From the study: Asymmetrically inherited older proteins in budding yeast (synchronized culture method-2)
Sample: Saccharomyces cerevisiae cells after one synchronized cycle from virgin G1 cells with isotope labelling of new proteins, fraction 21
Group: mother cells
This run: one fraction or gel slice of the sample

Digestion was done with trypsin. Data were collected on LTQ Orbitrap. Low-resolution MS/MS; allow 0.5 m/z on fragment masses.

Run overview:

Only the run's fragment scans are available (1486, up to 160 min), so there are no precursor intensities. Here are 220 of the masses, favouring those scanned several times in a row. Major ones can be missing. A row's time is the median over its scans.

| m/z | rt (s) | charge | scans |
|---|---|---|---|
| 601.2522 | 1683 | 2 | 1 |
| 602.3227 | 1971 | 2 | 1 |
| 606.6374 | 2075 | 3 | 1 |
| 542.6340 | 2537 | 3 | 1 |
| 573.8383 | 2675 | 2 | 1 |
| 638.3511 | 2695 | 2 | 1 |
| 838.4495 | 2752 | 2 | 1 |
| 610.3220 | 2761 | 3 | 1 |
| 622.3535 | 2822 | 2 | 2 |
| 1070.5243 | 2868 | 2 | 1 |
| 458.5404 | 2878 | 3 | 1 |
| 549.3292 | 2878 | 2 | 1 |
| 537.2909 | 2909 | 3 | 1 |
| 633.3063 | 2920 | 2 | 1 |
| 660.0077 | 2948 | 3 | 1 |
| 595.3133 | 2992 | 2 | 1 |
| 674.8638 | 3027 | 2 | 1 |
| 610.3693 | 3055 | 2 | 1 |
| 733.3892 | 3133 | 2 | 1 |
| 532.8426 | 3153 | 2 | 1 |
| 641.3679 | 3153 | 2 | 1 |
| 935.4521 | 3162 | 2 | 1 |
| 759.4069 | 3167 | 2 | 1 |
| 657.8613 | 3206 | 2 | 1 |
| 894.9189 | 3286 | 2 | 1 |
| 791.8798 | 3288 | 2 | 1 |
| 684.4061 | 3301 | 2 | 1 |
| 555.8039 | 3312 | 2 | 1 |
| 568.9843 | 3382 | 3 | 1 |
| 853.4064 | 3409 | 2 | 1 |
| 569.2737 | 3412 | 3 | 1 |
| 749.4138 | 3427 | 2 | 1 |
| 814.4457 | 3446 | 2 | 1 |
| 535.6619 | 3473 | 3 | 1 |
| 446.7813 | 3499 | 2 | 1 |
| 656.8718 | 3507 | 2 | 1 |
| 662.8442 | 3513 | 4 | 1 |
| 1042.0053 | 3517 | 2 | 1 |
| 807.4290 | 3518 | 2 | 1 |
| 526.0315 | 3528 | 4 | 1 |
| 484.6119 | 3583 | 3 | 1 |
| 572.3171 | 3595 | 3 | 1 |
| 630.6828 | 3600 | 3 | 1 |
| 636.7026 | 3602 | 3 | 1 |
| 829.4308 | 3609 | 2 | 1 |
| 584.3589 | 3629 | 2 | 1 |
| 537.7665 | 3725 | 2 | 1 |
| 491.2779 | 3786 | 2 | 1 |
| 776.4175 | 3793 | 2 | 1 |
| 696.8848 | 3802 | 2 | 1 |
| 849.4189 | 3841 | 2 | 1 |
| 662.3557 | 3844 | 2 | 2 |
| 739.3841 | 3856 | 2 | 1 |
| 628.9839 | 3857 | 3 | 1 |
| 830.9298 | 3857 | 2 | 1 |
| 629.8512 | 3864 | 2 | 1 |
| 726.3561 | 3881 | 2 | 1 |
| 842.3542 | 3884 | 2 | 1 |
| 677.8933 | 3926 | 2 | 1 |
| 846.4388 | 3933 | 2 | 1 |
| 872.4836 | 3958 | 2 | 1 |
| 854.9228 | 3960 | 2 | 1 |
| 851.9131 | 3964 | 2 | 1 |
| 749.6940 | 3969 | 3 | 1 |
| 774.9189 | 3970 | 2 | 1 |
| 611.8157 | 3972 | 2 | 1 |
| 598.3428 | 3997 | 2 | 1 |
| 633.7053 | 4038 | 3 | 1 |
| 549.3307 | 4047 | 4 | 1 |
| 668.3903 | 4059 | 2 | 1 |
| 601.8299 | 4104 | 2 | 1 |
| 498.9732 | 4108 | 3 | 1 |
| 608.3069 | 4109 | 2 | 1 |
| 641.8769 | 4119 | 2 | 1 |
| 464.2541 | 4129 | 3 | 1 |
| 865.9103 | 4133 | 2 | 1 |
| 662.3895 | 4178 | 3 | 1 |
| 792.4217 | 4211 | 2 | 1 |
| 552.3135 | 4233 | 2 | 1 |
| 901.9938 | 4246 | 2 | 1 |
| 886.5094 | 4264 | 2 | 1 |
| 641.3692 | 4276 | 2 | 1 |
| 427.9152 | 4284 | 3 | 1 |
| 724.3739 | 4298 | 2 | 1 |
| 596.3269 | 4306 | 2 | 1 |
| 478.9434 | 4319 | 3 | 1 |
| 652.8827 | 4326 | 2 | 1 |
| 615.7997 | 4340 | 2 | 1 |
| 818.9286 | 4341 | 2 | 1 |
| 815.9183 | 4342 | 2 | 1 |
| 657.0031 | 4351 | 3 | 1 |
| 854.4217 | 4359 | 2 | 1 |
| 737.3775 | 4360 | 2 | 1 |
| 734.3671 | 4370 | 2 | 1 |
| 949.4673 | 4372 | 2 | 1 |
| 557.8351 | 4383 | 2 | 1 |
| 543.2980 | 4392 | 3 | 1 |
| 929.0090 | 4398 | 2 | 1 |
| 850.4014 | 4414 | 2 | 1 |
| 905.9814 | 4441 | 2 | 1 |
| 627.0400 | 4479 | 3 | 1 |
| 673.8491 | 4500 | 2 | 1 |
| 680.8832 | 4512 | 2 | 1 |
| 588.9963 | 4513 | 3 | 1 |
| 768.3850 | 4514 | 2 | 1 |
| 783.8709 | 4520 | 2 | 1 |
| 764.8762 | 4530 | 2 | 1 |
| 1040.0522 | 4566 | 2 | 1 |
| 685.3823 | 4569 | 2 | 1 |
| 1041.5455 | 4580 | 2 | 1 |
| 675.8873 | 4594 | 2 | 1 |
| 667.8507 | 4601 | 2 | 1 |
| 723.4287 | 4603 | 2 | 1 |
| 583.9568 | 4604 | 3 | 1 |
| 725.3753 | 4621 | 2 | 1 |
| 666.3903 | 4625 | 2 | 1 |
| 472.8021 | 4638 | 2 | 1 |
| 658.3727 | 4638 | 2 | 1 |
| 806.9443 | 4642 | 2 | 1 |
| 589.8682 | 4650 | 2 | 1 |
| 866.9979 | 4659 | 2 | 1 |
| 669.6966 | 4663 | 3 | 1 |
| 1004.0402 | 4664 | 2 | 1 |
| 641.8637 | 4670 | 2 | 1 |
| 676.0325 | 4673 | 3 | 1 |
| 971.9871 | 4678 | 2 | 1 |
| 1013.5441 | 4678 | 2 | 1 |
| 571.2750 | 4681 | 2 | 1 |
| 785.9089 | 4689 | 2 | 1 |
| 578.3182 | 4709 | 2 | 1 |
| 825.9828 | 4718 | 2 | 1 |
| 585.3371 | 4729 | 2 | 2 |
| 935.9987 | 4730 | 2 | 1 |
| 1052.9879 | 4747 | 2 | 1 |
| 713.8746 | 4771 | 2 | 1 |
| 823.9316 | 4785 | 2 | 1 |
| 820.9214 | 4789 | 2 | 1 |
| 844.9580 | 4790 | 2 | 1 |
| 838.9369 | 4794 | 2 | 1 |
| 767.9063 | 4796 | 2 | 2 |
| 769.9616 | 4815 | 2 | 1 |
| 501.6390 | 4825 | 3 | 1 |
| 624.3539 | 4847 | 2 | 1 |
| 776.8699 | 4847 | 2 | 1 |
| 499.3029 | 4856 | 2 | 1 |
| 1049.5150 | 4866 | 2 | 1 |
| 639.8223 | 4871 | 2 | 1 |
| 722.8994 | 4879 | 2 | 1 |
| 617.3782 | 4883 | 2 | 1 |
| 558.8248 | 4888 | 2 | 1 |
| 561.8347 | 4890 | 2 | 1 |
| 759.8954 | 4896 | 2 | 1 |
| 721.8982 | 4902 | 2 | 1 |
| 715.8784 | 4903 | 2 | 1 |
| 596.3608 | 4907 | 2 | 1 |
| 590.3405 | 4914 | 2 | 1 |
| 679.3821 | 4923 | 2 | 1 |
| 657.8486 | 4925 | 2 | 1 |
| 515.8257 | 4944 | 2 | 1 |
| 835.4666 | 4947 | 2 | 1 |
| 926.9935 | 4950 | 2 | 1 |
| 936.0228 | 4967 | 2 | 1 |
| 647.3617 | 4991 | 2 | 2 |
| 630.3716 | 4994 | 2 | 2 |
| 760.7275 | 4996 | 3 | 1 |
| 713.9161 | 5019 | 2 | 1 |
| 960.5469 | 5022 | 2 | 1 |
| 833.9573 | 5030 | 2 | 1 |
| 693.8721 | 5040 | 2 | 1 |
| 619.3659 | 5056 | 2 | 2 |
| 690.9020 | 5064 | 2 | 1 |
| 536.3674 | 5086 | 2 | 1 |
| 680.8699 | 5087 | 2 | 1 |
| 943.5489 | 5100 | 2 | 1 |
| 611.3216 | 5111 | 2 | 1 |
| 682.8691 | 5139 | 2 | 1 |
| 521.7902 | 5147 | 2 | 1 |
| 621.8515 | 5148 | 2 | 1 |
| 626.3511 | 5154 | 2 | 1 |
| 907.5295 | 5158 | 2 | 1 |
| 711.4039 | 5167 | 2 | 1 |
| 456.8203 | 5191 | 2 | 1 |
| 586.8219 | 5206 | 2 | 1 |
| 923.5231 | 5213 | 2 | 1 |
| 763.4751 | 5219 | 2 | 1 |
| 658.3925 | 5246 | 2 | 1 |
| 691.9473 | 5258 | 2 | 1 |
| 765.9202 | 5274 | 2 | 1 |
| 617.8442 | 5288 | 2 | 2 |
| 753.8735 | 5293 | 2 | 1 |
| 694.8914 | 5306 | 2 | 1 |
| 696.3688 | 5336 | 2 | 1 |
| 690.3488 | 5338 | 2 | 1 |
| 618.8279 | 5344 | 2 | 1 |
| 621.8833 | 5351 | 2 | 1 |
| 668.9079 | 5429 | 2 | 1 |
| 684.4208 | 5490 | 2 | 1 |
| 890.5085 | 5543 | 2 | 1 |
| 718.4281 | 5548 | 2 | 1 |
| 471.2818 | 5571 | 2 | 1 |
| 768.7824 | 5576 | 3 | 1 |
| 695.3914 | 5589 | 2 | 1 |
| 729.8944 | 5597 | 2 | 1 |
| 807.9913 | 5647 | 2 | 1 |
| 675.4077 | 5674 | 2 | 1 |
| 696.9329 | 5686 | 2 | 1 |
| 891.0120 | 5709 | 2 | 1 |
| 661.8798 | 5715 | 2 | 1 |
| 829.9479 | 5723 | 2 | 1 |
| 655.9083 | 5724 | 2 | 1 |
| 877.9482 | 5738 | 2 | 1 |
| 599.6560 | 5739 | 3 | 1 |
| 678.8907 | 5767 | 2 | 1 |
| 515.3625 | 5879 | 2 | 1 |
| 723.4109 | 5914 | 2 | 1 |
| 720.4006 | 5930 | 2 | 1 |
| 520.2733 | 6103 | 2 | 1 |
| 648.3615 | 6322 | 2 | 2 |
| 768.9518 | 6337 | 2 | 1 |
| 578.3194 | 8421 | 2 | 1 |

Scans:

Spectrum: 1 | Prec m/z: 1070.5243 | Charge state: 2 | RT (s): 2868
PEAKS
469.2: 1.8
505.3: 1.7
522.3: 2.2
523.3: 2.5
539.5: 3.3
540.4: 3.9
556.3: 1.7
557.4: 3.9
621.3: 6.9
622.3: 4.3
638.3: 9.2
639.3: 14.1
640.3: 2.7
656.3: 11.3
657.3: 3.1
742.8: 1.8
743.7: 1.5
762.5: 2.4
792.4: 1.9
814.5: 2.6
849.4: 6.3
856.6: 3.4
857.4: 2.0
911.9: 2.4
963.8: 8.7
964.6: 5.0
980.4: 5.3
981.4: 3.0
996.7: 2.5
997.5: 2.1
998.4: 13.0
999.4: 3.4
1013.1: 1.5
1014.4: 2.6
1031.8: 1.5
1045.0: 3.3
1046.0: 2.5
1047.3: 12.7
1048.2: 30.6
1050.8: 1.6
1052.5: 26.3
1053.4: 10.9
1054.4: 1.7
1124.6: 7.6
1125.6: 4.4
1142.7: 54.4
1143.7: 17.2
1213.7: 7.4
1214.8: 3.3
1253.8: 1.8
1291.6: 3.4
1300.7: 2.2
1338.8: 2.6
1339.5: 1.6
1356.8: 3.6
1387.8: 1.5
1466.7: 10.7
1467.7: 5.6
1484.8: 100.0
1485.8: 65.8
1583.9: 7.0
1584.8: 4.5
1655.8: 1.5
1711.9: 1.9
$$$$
Top hit: NVSQGAVPSSAPPVSGGNYSHK (near certain)
What each peak is: 469.2: b5-17, 539.5: b6-18, 540.4: b6-17, 557.4: b6, 638.3: b7-18, 639.3: b7-17, 640.3: b7-17 iso1, 656.3: b7, 657.3: b7 iso1, 762.5: y7, 849.4: y8, 856.6: y18^2+, 963.8: y20^2+, 980.4: b11-18, 998.4: b11, 999.4: b11 iso1, 1124.6: y11-18, 1142.7: y11, 1143.7: y11 iso1, 1213.7: y12, 1214.8: y12 iso1, 1291.6: b14, 1300.7: y13, 1466.7: y15-18, 1484.8: y15, 1485.8: y15 iso1, 1583.9: y16, 1584.8: y16 iso1

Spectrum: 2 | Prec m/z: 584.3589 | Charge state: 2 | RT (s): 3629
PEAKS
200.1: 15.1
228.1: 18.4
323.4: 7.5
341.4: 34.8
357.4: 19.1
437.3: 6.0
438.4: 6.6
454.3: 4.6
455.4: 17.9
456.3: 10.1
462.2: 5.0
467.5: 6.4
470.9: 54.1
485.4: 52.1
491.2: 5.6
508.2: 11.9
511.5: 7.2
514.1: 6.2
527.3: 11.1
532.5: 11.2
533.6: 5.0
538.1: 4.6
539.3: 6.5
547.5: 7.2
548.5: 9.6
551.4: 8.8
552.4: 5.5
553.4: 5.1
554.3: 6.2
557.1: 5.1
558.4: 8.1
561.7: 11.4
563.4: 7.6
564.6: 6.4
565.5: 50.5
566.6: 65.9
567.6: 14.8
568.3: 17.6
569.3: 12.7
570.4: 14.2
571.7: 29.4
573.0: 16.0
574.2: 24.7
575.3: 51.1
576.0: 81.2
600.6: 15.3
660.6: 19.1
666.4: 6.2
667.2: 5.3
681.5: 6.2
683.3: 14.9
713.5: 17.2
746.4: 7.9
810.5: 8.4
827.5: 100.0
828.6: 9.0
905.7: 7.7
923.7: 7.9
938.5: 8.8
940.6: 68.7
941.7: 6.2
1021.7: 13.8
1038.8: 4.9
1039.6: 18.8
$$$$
Top hit: NLINIDKPIK (near certain)
What each peak is: 200.1: a2, 228.1: b2, 323.4: b3-18, 341.4: b3, 357.4: y3, 437.3: b4-18, 438.4: b4-17, 455.4: b4, 467.5: y4-18, 470.9: y8^2+, 485.4: y4, 527.3: y9^2+, 551.4: b5-17, 568.3: b5, 575.3: precursor-18^2+, 600.6: y5, 666.4: b6-17, 683.3: b6, 713.5: y6, 810.5: y7-17, 827.5: y7, 828.6: y7 iso1, 923.7: y8-17, 940.6: y8, 941.7: y8 iso1, 1021.7: b9

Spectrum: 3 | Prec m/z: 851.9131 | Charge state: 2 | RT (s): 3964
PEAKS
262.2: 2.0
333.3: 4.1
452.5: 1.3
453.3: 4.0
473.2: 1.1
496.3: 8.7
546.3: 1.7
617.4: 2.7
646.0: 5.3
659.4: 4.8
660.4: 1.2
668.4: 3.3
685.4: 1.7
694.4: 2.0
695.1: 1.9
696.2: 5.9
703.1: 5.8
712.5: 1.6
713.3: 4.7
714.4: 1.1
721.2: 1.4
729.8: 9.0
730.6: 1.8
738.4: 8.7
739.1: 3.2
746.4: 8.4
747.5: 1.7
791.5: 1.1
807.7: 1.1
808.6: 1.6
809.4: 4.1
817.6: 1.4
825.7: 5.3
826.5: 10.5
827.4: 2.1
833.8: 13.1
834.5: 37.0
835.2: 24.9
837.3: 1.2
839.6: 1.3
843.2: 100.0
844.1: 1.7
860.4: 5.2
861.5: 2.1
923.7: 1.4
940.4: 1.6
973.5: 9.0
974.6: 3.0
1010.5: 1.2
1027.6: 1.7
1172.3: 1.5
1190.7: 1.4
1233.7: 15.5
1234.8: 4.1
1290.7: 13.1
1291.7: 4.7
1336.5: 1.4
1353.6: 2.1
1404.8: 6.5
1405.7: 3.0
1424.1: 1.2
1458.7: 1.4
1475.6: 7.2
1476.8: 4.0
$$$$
Top hit: QVANGPYLNSYYASR (near certain)
What each peak is: 262.2: y2, 333.3: y3, 453.3: b5-17, 496.3: y4, 617.4: y10^2+, 646.0: y11^2+, 659.4: y5, 660.4: y5 iso1, 703.1: y12^2+, 713.3: b7-17, 714.4: b7-17 iso1, 729.8: y13-18^2+ or y13-17^2+, 738.4: y13^2+, 746.4: y6, 747.5: y6 iso1, 826.5: b8-17, 827.4: b8-17 iso1, 843.2: precursor-18^2+, 860.4: y7, 861.5: y7 iso1, 973.5: y8, 974.6: y8 iso1, 1233.7: y10, 1234.8: y10 iso1, 1290.7: y11, 1291.7: y11 iso1, 1353.6: b12-17, 1404.8: y12, 1405.7: y12 iso1, 1475.6: y13, 1476.8: y13 iso1

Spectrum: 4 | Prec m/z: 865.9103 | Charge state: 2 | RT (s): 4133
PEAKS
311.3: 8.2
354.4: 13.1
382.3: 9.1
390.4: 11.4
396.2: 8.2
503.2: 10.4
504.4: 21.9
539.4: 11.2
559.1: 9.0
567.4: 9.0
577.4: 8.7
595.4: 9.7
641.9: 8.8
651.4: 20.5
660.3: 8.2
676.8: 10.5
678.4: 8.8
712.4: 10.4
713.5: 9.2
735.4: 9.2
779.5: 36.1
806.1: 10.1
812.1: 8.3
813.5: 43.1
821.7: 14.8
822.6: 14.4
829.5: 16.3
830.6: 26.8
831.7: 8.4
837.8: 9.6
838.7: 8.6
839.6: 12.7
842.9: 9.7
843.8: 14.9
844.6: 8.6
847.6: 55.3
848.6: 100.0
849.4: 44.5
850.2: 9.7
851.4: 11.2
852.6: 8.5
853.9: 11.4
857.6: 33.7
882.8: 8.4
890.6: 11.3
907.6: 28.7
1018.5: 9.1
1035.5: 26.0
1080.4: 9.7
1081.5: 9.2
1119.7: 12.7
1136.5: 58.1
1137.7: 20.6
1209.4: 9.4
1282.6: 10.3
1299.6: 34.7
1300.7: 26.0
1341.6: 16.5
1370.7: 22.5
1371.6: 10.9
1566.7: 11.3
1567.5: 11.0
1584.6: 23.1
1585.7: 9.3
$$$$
Top hit: SSSVAYTQQQFNGWK (near certain)
What each peak is: 390.4: y3, 504.4: y4, 567.4: a6, 577.4: b6-18, 595.4: b6, 651.4: y5, 678.4: b7-18, 735.4: y12^2+, 779.5: y6, 813.5: y14-18^2+, 907.6: y7, 1018.5: y8-17, 1035.5: y8, 1080.4: b10, 1136.5: y9, 1137.7: y9 iso1, 1209.4: b11-18, 1282.6: y10-17, 1299.6: y10, 1300.7: y10 iso1, 1341.6: b12, 1370.7: y11, 1371.6: y11 iso1, 1566.7: b14-18, 1567.5: b14-18 iso1, 1584.6: b14, 1585.7: b14 iso1

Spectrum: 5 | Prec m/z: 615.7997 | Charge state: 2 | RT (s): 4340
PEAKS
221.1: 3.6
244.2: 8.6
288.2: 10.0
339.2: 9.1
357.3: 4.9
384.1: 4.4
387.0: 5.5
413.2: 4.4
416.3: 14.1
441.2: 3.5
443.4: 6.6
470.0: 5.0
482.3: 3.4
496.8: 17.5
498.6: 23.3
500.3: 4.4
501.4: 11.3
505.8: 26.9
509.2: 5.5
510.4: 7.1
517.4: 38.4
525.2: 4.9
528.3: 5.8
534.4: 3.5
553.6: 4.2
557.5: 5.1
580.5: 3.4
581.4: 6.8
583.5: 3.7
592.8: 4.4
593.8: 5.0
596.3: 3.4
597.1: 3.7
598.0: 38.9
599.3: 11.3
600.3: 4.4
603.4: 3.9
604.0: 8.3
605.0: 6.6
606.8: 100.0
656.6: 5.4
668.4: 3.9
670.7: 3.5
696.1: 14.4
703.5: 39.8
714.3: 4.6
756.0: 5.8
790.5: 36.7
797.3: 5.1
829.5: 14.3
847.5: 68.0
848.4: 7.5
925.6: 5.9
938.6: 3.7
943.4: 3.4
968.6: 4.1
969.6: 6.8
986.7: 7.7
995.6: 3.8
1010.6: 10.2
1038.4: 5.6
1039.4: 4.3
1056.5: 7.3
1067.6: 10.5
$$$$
Top hit: YGYGSWTQIR (near certain)
What each peak is: 221.1: b2, 288.2: y2, 384.1: b3, 413.2: a4, 416.3: y3, 441.2: b4, 496.8: y8-18^2+, 505.8: y8^2+, 517.4: y4, 528.3: b5, 534.4: y9^2+, 606.8: precursor-18^2+, 703.5: y5, 714.3: b6, 790.5: y6, 797.3: b7-18, 829.5: y7-18, 847.5: y7, 848.4: y7 iso1, 943.4: b8, 1010.6: y8, 1056.5: b9, 1067.6: y9

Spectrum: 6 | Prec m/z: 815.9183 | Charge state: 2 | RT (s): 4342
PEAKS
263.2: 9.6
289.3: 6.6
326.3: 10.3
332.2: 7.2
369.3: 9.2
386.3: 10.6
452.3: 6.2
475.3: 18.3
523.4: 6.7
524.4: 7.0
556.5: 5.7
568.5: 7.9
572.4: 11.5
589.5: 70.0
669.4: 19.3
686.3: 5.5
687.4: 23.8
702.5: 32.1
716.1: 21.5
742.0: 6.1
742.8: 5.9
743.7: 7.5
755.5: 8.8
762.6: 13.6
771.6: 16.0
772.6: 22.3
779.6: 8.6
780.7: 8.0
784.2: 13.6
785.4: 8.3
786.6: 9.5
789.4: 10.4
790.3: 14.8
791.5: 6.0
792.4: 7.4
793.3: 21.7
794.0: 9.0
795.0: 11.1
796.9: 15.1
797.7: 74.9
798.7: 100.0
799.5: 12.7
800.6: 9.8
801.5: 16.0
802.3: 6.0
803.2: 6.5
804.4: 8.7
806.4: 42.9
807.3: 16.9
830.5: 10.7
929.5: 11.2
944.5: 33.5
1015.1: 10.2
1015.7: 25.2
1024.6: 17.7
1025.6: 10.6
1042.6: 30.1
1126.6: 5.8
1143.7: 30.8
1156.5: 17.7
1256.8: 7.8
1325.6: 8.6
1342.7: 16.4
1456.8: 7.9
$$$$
Top hit: SISSLQANQINWNR (near certain)
What each peak is: 289.3: y2, 475.3: y3, 572.4: y4-17 or y9^2+, 589.5: y4, 669.4: b7-18, 687.4: b7, 702.5: y5, 716.1: y12^2+, 772.6: y13^2+, 801.5: b8, 802.3: b8 iso1, 830.5: y6, 929.5: b9, 944.5: y7, 1015.7: y8, 1024.6: b10-18, 1025.6: b10-18 iso1, 1042.6: b10, 1126.6: y9-17, 1143.7: y9, 1156.5: b11, 1256.8: y10, 1342.7: b12, 1456.8: b13

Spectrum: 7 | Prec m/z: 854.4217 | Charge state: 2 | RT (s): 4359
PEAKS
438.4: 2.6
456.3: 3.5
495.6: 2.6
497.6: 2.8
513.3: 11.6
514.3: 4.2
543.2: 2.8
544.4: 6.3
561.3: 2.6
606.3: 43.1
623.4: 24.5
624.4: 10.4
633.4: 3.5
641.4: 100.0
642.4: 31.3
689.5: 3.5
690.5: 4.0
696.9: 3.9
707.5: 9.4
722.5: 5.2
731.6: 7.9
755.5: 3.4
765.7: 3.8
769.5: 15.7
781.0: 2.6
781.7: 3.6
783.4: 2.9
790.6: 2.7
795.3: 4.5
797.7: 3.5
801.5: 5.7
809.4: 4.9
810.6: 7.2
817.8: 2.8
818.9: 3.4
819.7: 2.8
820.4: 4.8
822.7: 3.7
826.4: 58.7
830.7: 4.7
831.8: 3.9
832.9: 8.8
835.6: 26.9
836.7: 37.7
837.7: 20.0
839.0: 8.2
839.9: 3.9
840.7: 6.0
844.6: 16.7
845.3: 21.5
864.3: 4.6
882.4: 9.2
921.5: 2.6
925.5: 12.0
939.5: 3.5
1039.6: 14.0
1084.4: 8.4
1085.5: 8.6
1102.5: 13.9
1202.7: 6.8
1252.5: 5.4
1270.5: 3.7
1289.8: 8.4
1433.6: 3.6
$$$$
Top hit: FVTASYNVGYPAYGAK (near certain)
What each peak is: 606.3: y6, 641.4: a6, 769.5: y7, 781.0: y15^2+, 783.4: b7, 809.4: y8-17, 826.4: y8, 845.3: precursor-18^2+, 864.3: b8-18, 882.4: b8, 921.5: b9-18, 925.5: y9, 939.5: b9, 1039.6: y10, 1084.4: b10-18, 1085.5: b10-17, 1102.5: b10, 1202.7: y11, 1252.5: b12-18, 1270.5: b12, 1289.8: y12, 1433.6: b13

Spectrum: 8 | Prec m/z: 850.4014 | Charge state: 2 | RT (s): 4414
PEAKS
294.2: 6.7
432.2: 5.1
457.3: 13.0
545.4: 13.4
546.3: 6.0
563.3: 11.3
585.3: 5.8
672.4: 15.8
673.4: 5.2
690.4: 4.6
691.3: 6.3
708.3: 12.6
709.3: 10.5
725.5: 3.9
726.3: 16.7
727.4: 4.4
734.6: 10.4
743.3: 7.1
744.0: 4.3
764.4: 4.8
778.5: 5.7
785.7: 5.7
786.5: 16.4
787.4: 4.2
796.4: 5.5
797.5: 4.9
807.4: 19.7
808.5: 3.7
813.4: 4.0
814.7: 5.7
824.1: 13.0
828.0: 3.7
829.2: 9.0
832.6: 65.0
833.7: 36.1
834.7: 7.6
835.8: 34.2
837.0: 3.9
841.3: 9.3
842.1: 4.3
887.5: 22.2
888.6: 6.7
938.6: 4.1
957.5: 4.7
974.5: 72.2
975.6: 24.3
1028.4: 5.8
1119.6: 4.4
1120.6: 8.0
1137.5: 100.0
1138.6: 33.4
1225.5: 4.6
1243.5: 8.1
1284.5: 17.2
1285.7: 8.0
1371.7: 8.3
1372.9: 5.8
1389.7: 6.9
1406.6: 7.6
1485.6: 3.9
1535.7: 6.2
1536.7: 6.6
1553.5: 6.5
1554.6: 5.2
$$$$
Top hit: ITNSFYSTNSQYFK (near certain)
What each peak is: 294.2: y2, 457.3: y3, 545.4: b5-18, 563.3: b5, 585.3: y4, 672.4: y5, 673.4: y5 iso1, 708.3: b6-18, 726.3: b6, 727.4: b6 iso1, 734.6: y12-18^2+, 743.3: y12^2+, 786.5: y6, 787.4: y6 iso1, 796.4: b7-17, 813.4: b7, 841.3: precursor-18^2+, 887.5: y7, 888.6: y7 iso1, 957.5: y8-17, 974.5: y8, 975.6: y8 iso1, 1028.4: b9, 1119.6: y9-18, 1120.6: y9-17, 1137.5: y9, 1138.6: y9 iso1, 1225.5: b11-18, 1243.5: b11, 1284.5: y10, 1285.7: y10 iso1, 1371.7: y11, 1372.9: y11 iso1, 1389.7: b12-17, 1406.6: b12, 1485.6: y12, 1535.7: b13-18, 1536.7: b13-17

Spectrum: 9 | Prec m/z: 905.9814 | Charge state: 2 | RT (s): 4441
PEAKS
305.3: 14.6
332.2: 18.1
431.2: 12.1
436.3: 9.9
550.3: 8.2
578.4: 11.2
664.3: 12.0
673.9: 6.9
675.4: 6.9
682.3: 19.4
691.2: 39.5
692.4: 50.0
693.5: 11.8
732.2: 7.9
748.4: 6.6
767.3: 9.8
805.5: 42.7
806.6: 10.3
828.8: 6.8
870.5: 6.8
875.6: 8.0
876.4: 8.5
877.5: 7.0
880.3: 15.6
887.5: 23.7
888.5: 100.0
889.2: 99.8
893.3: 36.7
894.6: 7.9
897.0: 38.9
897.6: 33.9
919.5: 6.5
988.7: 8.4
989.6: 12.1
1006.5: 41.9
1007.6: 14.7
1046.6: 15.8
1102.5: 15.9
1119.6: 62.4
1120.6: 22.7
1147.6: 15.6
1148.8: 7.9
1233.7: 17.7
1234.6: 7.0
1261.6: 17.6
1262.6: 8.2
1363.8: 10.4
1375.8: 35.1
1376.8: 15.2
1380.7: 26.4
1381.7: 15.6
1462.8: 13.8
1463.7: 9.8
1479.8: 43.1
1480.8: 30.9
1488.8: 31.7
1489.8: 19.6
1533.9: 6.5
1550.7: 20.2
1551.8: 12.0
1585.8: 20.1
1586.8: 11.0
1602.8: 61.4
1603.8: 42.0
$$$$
Top hit: HANLNNTQIINFVANK (near certain)
What each peak is: 305.3: b3-18, 332.2: y3, 431.2: y4, 436.3: b4, 550.3: b5, 578.4: y5, 664.3: b6, 675.4: y6-17, 692.4: y6, 693.5: y6 iso1, 748.4: b7-17, 805.5: y7, 806.6: y7 iso1, 876.4: b8-17, 893.3: b8, 897.0: precursor-18^2+, 1006.5: b9, 1007.6: b9 iso1, 1046.6: y9, 1102.5: b10-17, 1119.6: b10, 1120.6: b10 iso1, 1147.6: y10, 1148.8: y10 iso1, 1233.7: b11, 1234.6: b11 iso1, 1261.6: y11, 1262.6: y11 iso1, 1375.8: y12, 1376.8: y12 iso1, 1380.7: b12, 1381.7: b12 iso1, 1462.8: b13-17, 1463.7: b13-17 iso1, 1479.8: b13, 1480.8: b13 iso1, 1488.8: y13, 1489.8: y13 iso1, 1533.9: b14-17, 1550.7: b14, 1551.8: b14 iso1, 1585.8: y14-17, 1586.8: y14-17 iso1, 1602.8: y14, 1603.8: y14 iso1

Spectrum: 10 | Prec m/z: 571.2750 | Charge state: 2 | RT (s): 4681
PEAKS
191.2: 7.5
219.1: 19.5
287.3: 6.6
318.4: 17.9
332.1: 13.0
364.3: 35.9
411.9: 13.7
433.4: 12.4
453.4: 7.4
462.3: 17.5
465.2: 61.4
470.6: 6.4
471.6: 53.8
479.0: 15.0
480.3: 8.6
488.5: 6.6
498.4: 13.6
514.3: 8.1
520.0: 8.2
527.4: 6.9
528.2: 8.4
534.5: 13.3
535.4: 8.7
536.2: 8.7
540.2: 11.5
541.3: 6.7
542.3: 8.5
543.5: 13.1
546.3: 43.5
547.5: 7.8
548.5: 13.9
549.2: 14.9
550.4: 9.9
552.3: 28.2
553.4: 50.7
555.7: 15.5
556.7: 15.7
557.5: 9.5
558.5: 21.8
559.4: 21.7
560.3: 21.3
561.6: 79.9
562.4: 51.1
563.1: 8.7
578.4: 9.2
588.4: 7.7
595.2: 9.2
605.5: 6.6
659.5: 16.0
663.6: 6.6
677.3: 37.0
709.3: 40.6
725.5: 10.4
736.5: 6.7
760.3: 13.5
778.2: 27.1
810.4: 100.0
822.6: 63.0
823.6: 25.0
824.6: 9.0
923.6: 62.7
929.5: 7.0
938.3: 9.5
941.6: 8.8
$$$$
Top hit: SMITMITC[Carbamidomethyl]GK (near certain)
What each peak is: 191.2: a2, 219.1: b2, 332.1: b3, 364.3: y3, 433.4: b4, 453.4: y8-18^2+, 462.3: y8^2+, 465.2: y4, 546.3: b5-18, 547.5: b5-18 iso1, 578.4: y5, 659.5: b6-18, 677.3: b6, 709.3: y6, 760.3: b7-18, 778.2: b7, 810.4: y7, 923.6: y8, 938.3: b8

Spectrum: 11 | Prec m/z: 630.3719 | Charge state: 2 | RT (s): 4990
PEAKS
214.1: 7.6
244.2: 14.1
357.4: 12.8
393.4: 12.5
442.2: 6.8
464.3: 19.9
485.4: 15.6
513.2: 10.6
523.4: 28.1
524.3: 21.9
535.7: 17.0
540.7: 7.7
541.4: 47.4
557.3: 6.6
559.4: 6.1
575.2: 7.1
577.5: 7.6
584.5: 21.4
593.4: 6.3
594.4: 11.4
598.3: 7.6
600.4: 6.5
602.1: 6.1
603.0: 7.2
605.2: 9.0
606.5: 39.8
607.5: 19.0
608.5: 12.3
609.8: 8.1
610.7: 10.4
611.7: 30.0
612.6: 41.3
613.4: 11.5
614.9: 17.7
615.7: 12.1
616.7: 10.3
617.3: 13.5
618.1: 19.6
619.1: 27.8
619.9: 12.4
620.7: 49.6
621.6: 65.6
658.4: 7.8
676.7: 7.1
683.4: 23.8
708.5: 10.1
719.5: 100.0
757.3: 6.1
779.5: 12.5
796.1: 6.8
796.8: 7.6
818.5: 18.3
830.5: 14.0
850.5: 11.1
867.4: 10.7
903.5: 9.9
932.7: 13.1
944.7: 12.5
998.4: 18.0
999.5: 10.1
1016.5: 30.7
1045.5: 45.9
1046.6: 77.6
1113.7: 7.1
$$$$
Top hit: TITNFVVQIPK (near certain)
What each peak is: 244.2: y2, 485.4: y4, 523.4: y9^2+, 621.6: precursor-18^2+, 658.4: b6-18, 683.4: y6, 757.3: b7-18, 830.5: y7, 903.5: b8, 1016.5: b9, 1045.5: y9, 1113.7: b10

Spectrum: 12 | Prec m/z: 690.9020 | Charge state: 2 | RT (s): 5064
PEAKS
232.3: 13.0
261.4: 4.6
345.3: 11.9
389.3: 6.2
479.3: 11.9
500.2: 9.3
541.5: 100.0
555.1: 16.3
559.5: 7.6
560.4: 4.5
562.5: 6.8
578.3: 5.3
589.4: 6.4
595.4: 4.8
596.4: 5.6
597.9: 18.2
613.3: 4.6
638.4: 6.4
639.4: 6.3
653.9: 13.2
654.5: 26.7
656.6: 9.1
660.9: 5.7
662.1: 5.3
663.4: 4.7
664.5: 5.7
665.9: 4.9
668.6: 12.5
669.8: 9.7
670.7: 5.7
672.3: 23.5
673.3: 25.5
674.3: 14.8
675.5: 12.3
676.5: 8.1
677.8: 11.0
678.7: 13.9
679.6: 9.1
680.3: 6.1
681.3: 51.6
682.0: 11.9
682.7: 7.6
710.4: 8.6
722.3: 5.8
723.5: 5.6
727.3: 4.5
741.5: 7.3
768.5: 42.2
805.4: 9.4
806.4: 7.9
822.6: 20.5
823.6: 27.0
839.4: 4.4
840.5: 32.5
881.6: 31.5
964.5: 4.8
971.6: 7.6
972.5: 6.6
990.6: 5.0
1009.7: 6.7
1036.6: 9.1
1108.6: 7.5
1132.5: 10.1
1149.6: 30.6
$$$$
Top hit: SVANQLNLPVLGR (near certain)
What each peak is: 232.3: y2, 345.3: y3, 500.2: b5, 541.5: y5, 562.5: y10^2+, 595.4: b6-18, 596.4: b6-17, 597.9: y11^2+, 613.3: b6, 654.5: y6, 682.0: precursor-18^2+, 710.4: b7-17, 727.3: b7, 768.5: y7, 840.5: b8, 881.6: y8, 1009.7: y9, 1036.6: b10, 1149.6: b11

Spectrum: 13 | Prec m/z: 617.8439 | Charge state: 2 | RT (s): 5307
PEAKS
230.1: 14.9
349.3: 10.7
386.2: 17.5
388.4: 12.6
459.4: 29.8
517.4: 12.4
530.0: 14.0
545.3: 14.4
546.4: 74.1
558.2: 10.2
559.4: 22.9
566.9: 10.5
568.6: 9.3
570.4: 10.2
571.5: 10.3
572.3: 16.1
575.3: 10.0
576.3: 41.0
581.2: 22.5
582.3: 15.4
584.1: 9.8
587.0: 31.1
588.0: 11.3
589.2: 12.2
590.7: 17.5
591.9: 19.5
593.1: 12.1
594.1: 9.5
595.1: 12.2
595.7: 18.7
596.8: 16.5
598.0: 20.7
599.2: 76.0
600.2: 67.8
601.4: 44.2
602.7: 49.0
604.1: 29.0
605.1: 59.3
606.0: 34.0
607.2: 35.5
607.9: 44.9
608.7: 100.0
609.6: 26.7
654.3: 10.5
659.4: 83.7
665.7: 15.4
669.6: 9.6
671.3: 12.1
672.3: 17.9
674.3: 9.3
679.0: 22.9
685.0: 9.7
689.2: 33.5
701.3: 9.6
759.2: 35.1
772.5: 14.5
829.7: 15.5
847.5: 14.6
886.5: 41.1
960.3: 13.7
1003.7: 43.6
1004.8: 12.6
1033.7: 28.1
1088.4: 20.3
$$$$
Top hit: NSFNILSAIQK (near certain)
What each peak is: 349.3: b3, 388.4: y3, 459.4: y4, 517.4: y9^2+, 546.4: y5, 558.2: b5-18, 576.3: b5, 608.7: precursor-18^2+, 659.4: y6, 672.3: b6-17, 772.5: y7, 847.5: b8, 886.5: y8, 1033.7: y9

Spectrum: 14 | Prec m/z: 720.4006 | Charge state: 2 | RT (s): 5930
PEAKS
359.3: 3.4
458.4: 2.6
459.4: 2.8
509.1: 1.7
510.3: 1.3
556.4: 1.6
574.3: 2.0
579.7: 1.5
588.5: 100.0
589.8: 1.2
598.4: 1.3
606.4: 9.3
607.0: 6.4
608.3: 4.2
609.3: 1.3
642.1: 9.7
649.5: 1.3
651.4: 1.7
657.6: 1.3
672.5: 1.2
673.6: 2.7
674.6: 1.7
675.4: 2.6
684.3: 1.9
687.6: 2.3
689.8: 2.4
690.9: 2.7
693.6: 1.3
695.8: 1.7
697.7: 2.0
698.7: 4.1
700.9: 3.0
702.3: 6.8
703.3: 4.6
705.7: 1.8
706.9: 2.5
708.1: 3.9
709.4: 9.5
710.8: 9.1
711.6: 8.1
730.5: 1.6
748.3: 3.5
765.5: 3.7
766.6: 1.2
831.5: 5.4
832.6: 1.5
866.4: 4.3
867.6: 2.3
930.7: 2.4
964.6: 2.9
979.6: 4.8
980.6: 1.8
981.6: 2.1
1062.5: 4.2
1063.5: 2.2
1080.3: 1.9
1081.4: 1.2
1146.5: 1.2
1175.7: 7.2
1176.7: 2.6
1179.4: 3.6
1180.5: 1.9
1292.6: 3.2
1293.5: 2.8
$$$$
Top hit: TYPVITNPFLFK (near certain)
What each peak is: 588.5: y10^2+, 675.4: b6, 748.3: y6-17, 765.5: y6, 766.6: y6 iso1, 866.4: y7, 979.6: y8, 980.6: y8 iso1, 1175.7: y10, 1176.7: y10 iso1

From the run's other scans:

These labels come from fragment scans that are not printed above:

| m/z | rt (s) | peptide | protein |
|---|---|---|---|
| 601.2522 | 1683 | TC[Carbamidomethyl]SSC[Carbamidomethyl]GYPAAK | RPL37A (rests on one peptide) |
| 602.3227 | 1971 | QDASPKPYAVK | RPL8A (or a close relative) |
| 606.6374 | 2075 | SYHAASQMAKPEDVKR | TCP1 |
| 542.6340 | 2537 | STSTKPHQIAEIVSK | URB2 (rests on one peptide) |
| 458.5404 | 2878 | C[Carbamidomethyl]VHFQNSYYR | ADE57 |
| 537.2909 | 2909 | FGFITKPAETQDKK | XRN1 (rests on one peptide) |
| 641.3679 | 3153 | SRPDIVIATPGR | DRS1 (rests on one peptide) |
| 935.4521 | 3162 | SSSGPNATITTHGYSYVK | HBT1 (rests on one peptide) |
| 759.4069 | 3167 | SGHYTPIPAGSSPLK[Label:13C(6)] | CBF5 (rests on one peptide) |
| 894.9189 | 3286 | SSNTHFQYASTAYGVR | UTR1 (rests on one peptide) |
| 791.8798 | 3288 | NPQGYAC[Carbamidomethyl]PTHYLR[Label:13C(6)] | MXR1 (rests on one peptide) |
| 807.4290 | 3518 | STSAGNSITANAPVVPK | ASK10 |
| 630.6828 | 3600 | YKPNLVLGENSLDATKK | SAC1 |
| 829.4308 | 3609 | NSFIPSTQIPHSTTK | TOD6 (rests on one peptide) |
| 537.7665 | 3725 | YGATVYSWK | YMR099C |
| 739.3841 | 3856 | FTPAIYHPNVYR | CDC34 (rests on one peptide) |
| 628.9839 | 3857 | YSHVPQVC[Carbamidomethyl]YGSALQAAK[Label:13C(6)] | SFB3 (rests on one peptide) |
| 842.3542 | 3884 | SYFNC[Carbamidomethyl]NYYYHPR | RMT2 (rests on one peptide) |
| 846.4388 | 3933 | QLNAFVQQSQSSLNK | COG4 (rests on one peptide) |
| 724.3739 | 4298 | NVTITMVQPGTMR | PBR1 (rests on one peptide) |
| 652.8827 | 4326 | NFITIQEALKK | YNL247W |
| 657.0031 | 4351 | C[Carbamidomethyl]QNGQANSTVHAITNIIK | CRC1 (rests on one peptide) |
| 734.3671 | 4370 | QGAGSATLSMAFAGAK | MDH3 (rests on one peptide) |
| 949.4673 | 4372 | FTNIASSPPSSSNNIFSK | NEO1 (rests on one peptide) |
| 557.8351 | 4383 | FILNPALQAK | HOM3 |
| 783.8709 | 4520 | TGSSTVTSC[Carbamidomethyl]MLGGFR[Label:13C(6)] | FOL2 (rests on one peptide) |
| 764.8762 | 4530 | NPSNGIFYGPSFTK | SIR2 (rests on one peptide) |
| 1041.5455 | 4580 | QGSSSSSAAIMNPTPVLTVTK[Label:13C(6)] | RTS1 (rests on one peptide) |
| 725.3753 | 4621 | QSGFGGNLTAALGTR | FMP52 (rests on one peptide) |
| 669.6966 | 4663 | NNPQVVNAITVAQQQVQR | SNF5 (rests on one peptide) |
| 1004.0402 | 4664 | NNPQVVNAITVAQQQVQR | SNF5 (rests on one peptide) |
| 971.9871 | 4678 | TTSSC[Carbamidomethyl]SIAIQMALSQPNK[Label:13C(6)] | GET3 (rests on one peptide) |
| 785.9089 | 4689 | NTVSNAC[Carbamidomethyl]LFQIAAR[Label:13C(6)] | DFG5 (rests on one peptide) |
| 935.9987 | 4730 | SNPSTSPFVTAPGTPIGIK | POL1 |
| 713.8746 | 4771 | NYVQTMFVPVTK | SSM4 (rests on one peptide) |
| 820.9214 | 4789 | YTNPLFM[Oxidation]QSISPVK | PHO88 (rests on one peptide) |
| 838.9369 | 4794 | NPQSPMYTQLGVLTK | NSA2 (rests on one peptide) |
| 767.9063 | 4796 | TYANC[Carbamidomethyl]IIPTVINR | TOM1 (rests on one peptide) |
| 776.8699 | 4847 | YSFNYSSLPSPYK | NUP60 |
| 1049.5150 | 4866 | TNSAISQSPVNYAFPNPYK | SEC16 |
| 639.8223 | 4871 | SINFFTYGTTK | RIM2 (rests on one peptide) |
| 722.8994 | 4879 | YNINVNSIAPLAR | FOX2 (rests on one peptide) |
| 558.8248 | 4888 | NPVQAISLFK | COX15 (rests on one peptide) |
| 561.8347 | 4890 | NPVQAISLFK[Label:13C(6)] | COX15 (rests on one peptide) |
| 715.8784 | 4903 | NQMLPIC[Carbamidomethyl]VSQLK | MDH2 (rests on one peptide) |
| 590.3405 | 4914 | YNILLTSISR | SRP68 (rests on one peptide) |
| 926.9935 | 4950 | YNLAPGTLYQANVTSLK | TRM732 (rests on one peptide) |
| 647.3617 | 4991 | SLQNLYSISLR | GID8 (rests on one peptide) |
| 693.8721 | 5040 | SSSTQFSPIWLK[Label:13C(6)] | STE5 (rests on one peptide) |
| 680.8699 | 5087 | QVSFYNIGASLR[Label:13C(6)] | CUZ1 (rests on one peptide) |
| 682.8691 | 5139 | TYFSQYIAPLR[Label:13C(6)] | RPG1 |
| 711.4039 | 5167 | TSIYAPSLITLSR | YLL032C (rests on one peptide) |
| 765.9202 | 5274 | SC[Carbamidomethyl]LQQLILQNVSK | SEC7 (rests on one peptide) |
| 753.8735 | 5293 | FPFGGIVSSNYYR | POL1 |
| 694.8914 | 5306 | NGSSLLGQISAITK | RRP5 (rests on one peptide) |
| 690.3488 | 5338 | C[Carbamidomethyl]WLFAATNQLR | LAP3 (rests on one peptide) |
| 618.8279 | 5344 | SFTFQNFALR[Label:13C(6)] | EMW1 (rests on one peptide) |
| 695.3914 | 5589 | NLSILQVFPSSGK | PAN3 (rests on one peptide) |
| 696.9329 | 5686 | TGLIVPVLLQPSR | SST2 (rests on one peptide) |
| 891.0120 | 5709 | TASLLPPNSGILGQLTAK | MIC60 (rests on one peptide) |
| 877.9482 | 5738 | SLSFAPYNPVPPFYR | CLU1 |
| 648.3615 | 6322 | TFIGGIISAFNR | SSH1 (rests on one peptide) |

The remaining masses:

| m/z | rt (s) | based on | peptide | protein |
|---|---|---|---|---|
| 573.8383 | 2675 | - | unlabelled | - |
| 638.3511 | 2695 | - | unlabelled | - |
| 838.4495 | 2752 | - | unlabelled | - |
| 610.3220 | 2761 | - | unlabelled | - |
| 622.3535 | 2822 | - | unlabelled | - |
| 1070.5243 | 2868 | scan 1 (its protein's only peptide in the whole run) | NVSQGAVPSSAPPVSGGNYSHK | SEC3 (rests on one peptide) |
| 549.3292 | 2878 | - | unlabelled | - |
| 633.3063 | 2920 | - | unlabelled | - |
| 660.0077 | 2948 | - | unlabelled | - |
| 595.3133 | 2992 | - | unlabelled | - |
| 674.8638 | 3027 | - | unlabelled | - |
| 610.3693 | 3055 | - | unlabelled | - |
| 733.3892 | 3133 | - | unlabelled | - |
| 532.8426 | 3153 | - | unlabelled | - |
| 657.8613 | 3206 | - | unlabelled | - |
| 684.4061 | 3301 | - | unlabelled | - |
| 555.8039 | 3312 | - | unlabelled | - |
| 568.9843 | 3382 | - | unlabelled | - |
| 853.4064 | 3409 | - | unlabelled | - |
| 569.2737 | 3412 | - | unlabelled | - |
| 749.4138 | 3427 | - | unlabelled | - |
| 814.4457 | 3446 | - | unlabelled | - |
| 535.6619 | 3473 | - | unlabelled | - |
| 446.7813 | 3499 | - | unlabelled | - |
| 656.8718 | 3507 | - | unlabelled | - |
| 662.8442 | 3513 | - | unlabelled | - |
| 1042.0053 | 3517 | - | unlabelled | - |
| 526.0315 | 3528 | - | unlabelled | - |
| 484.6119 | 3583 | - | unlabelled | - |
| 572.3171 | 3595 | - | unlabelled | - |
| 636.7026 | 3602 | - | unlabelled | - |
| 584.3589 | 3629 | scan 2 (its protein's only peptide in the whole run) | NLINIDKPIK | PDR16 (rests on one peptide) |
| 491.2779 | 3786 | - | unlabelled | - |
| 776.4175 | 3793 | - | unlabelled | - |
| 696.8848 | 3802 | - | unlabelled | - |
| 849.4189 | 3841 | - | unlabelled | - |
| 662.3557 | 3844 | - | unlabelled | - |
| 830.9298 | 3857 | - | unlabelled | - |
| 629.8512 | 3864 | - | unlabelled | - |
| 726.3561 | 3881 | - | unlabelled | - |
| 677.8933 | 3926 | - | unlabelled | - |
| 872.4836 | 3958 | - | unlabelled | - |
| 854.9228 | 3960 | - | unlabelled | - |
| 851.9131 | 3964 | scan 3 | QVANGPYLNSYYASR | RSC3 |
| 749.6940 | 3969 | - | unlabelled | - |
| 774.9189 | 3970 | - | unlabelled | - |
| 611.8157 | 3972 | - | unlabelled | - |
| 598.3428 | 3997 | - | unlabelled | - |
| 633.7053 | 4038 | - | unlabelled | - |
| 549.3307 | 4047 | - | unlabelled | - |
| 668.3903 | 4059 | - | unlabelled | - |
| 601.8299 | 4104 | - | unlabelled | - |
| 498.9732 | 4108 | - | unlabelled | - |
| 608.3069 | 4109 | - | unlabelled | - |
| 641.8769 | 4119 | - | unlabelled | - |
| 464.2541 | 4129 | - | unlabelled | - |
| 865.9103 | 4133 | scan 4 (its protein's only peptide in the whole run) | SSSVAYTQQQFNGWK | SPO14 (rests on one peptide) |
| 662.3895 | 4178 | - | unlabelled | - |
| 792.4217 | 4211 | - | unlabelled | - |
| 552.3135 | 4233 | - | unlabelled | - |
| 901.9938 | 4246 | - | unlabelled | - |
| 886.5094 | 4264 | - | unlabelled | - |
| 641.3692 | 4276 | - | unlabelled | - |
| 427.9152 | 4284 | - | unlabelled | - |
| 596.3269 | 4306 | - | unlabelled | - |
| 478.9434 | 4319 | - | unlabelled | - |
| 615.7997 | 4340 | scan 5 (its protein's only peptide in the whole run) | YGYGSWTQIR | CHD1 (rests on one peptide) |
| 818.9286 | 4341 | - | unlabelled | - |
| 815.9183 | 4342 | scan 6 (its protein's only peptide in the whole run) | SISSLQANQINWNR | CDC39 (rests on one peptide) |
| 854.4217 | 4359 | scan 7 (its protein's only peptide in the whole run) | FVTASYNVGYPAYGAK | SEC12 (rests on one peptide) |
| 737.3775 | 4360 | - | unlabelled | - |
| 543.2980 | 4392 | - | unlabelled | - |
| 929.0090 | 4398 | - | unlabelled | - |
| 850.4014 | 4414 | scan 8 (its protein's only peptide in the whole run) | ITNSFYSTNSQYFK | RPN9 (rests on one peptide) |
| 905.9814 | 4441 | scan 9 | HANLNNTQIINFVANK | CHC1 |
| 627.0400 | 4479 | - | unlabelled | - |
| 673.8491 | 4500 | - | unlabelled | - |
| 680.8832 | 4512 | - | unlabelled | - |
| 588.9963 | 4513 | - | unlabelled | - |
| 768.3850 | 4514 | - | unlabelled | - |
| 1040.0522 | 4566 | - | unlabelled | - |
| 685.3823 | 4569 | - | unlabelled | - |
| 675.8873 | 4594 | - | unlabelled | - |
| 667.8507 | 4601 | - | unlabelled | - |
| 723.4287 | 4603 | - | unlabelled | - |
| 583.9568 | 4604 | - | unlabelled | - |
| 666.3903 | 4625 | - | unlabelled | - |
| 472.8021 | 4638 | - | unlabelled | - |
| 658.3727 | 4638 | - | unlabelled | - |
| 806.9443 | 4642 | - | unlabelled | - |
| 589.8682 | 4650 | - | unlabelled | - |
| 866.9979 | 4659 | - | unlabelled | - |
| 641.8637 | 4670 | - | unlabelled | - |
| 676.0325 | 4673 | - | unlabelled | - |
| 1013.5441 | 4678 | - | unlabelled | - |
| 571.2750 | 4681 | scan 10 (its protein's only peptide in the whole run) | SMITMITC[Carbamidomethyl]GK | DRE2 (rests on one peptide) |
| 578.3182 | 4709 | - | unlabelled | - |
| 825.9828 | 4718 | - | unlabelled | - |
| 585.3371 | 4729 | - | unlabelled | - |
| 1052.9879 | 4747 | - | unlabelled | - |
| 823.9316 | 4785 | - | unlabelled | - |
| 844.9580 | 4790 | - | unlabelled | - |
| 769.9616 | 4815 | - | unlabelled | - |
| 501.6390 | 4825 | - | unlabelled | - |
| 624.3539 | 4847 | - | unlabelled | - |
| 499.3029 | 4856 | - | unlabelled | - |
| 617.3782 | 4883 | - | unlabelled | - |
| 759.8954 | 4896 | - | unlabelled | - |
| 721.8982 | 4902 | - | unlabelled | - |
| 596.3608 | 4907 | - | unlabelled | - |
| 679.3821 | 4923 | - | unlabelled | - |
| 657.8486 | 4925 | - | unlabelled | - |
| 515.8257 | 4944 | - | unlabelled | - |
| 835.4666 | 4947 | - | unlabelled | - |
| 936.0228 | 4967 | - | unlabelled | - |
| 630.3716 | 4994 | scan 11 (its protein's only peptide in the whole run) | TITNFVVQIPK | YRB30 (rests on one peptide) |
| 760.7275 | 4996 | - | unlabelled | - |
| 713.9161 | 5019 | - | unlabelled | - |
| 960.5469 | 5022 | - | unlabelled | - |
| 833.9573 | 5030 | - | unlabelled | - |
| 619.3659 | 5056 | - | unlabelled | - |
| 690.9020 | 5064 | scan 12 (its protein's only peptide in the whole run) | SVANQLNLPVLGR | POT1 (rests on one peptide) |
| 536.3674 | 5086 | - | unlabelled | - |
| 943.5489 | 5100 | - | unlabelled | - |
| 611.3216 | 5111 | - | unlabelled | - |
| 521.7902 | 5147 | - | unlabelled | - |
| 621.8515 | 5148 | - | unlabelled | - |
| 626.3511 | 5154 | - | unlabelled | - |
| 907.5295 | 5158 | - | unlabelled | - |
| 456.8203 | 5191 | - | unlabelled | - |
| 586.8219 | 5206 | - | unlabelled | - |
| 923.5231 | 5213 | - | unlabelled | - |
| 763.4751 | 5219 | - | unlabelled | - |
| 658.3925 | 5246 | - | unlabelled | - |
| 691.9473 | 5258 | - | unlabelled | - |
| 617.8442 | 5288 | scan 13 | NSFNILSAIQK | DBP5 |
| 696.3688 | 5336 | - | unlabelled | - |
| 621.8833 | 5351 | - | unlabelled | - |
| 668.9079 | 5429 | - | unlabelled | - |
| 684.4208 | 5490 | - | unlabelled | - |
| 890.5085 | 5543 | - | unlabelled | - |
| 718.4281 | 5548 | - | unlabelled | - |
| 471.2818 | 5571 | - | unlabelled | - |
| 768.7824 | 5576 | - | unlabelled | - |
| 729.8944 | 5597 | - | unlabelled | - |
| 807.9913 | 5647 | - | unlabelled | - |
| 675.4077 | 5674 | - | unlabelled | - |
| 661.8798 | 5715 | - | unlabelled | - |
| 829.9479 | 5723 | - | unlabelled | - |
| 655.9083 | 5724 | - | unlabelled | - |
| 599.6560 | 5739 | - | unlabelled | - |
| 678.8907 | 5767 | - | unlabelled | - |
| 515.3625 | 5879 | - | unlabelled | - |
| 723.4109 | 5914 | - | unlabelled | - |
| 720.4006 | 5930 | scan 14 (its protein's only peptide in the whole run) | TYPVITNPFLFK | LAG1 (rests on one peptide) |
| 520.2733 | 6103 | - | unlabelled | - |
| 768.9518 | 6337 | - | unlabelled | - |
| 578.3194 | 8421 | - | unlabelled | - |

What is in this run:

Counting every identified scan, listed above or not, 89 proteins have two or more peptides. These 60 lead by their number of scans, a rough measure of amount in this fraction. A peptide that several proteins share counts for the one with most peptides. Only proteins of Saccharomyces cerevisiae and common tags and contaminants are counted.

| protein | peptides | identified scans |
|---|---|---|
| Pyruvate decarboxylase isozyme 1 (PDC1, P06169) | 4 | 30 |
| Fructose-bisphosphate aldolase (FBA1, P14540) | 2 | 19 |
| Keratin, type II cytoskeletal 1 (KRT1, P04264, Homo sapiens), a common contaminant | 6 | 7 |
| Fatty acid synthase subunit beta (FAS1, P07149) | 5 | 7 |
| Bifunctional purine biosynthesis protein ADE17 (ADE17, P38009) | 5 | 6 |
| Non-selective voltage-gated ion channel 1 (POR1, P04840) | 3 | 5 |
| Nucleoporin NUP2 (NUP2, P32499) | 3 | 5 |
| Polyadenylate-binding protein, cytoplasmic and nuclear (PAB1, P04147) | 3 | 5 |
| Large ribosomal subunit protein uL4A (RPL4A, P10664) | 3 | 4 |
| Cysteine--tRNA ligase (YNL247W, P53852) | 3 | 4 |
| Phosphoribosylformylglycinamidine synthase (ADE6, P38972) | 3 | 4 |
| Eukaryotic translation initiation factor 3 subunit A (RPG1, P38249) | 2 | 4 |
| WW domain-containing protein WWM1 (WWM1, P43582) | 2 | 4 |
| Elongation factor 3A (YEF3, P16521) | 2 | 4 |
| ATP-dependent RNA helicase DBP5 (DBP5, P20449) | 2 | 4 |
| Large ribosomal subunit protein uL11A (RPL12A, P0CX53) | 2 | 4 |
| Nucleolar pre-ribosomal-associated protein 1 (URB1, P34241) | 2 | 4 |
| Transcriptional modulator WTM1 (WTM1, Q12363) | 3 | 3 |
| Nucleoporin NSP1 (NSP1, P14907) | 3 | 3 |
| FACT complex subunit POB3 (POB3, Q04636) | 3 | 3 |
| Isoleucine--tRNA ligase, cytoplasmic (ILS1, P09436) | 3 | 3 |
| ADP,ATP carrier protein 2 (PET9, P18239) | 3 | 3 |
| Magnesium-activated aldehyde dehydrogenase, cytosolic (ALD6, P54115) | 3 | 3 |
| Protein SCP160 (SCP160, P06105) | 3 | 3 |
| Nucleoporin NUP60 (NUP60, P39705) | 2 | 3 |
| ATP-dependent RNA helicase SUB2 (SUB2, Q07478) | 2 | 3 |
| Glyceraldehyde-3-phosphate dehydrogenase 1 (TDH1, P00360) (or a close relative) | 2 | 3 |
| Pyruvate kinase 1 (CDC19, P00549) | 2 | 3 |
| Nicotinate phosphoribosyltransferase (NPT1, P39683) | 2 | 3 |
| Aspartokinase (HOM3, P10869) | 2 | 3 |
| Branched-chain-amino-acid aminotransferase, mitochondrial (BAT1, P38891) | 2 | 3 |
| Phosphoglycerate kinase (PGK1, P00560) | 2 | 3 |
| Inositol hexakisphosphate and diphosphoinositol-pentakisphosphate kinase (VIP1, Q06685) | 2 | 3 |
| Acetyl-CoA carboxylase (ACC1, Q00955) | 2 | 2 |
| Elongation factor 1-alpha (TEF1, P02994) | 2 | 2 |
| Nucleoside diphosphate kinase (YNK1, P36010) | 2 | 2 |
| Small ribosomal subunit protein uS17A (RPS11A, P0CX47) | 2 | 2 |
| Phosphatidylinositol-3-phosphatase SAC1 (SAC1, P32368) | 2 | 2 |
| COPII coat assembly protein SEC16 (SEC16, P48415) | 2 | 2 |
| Protein SMY2 (SMY2, P32909) | 2 | 2 |
| Pentafunctional AROM polypeptide (ARO1, P08566) | 2 | 2 |
| Actin cytoskeleton-regulatory complex protein PAN1 (PAN1, P32521) | 2 | 2 |
| Large ribosomal subunit protein eL8A (RPL8A, P17076) (or a close relative) | 2 | 2 |
| Trehalose-phosphatase (TPS2, P31688) | 2 | 2 |
| Glucose-6-phosphate 1-epimerase (YMR099C, Q03161) | 2 | 2 |
| ADP-ribosylation factor GTPase-activating protein effector protein 2 (AGE2, P40529) | 2 | 2 |
| Exosome complex component RRP4 (RRP4, P38792) | 2 | 2 |
| RuvB-like protein 2 (RVB2, Q12464) | 2 | 2 |
| T-complex protein 1 subunit alpha (TCP1, P12612) | 2 | 2 |
| Threonine synthase (THR4, P16120) | 2 | 2 |
| Imidazole glycerol phosphate synthase hisHF (HIS7, P33734) | 2 | 2 |
| Chromatin structure-remodeling complex protein RSC3 (RSC3, Q06639) | 2 | 2 |
| Triosephosphate isomerase (TPI1, P00942) | 2 | 2 |
| NET1-associated nuclear protein 1 (NAN1, Q02931) | 2 | 2 |
| D-arabinono-1,4-lactone oxidase (ALO1, P54783) | 2 | 2 |
| Adenylyl cyclase-associated protein (SRV2, P17555) | 2 | 2 |
| Clathrin heavy chain (CHC1, P22137) | 2 | 2 |
| DNA polymerase alpha subunit B (POL12, P38121) | 2 | 2 |
| EH domain-containing and endocytosis protein 1 (EDE1, P34216) | 2 | 2 |
| Malate dehydrogenase, mitochondrial (MDH1, P17505) | 2 | 2 |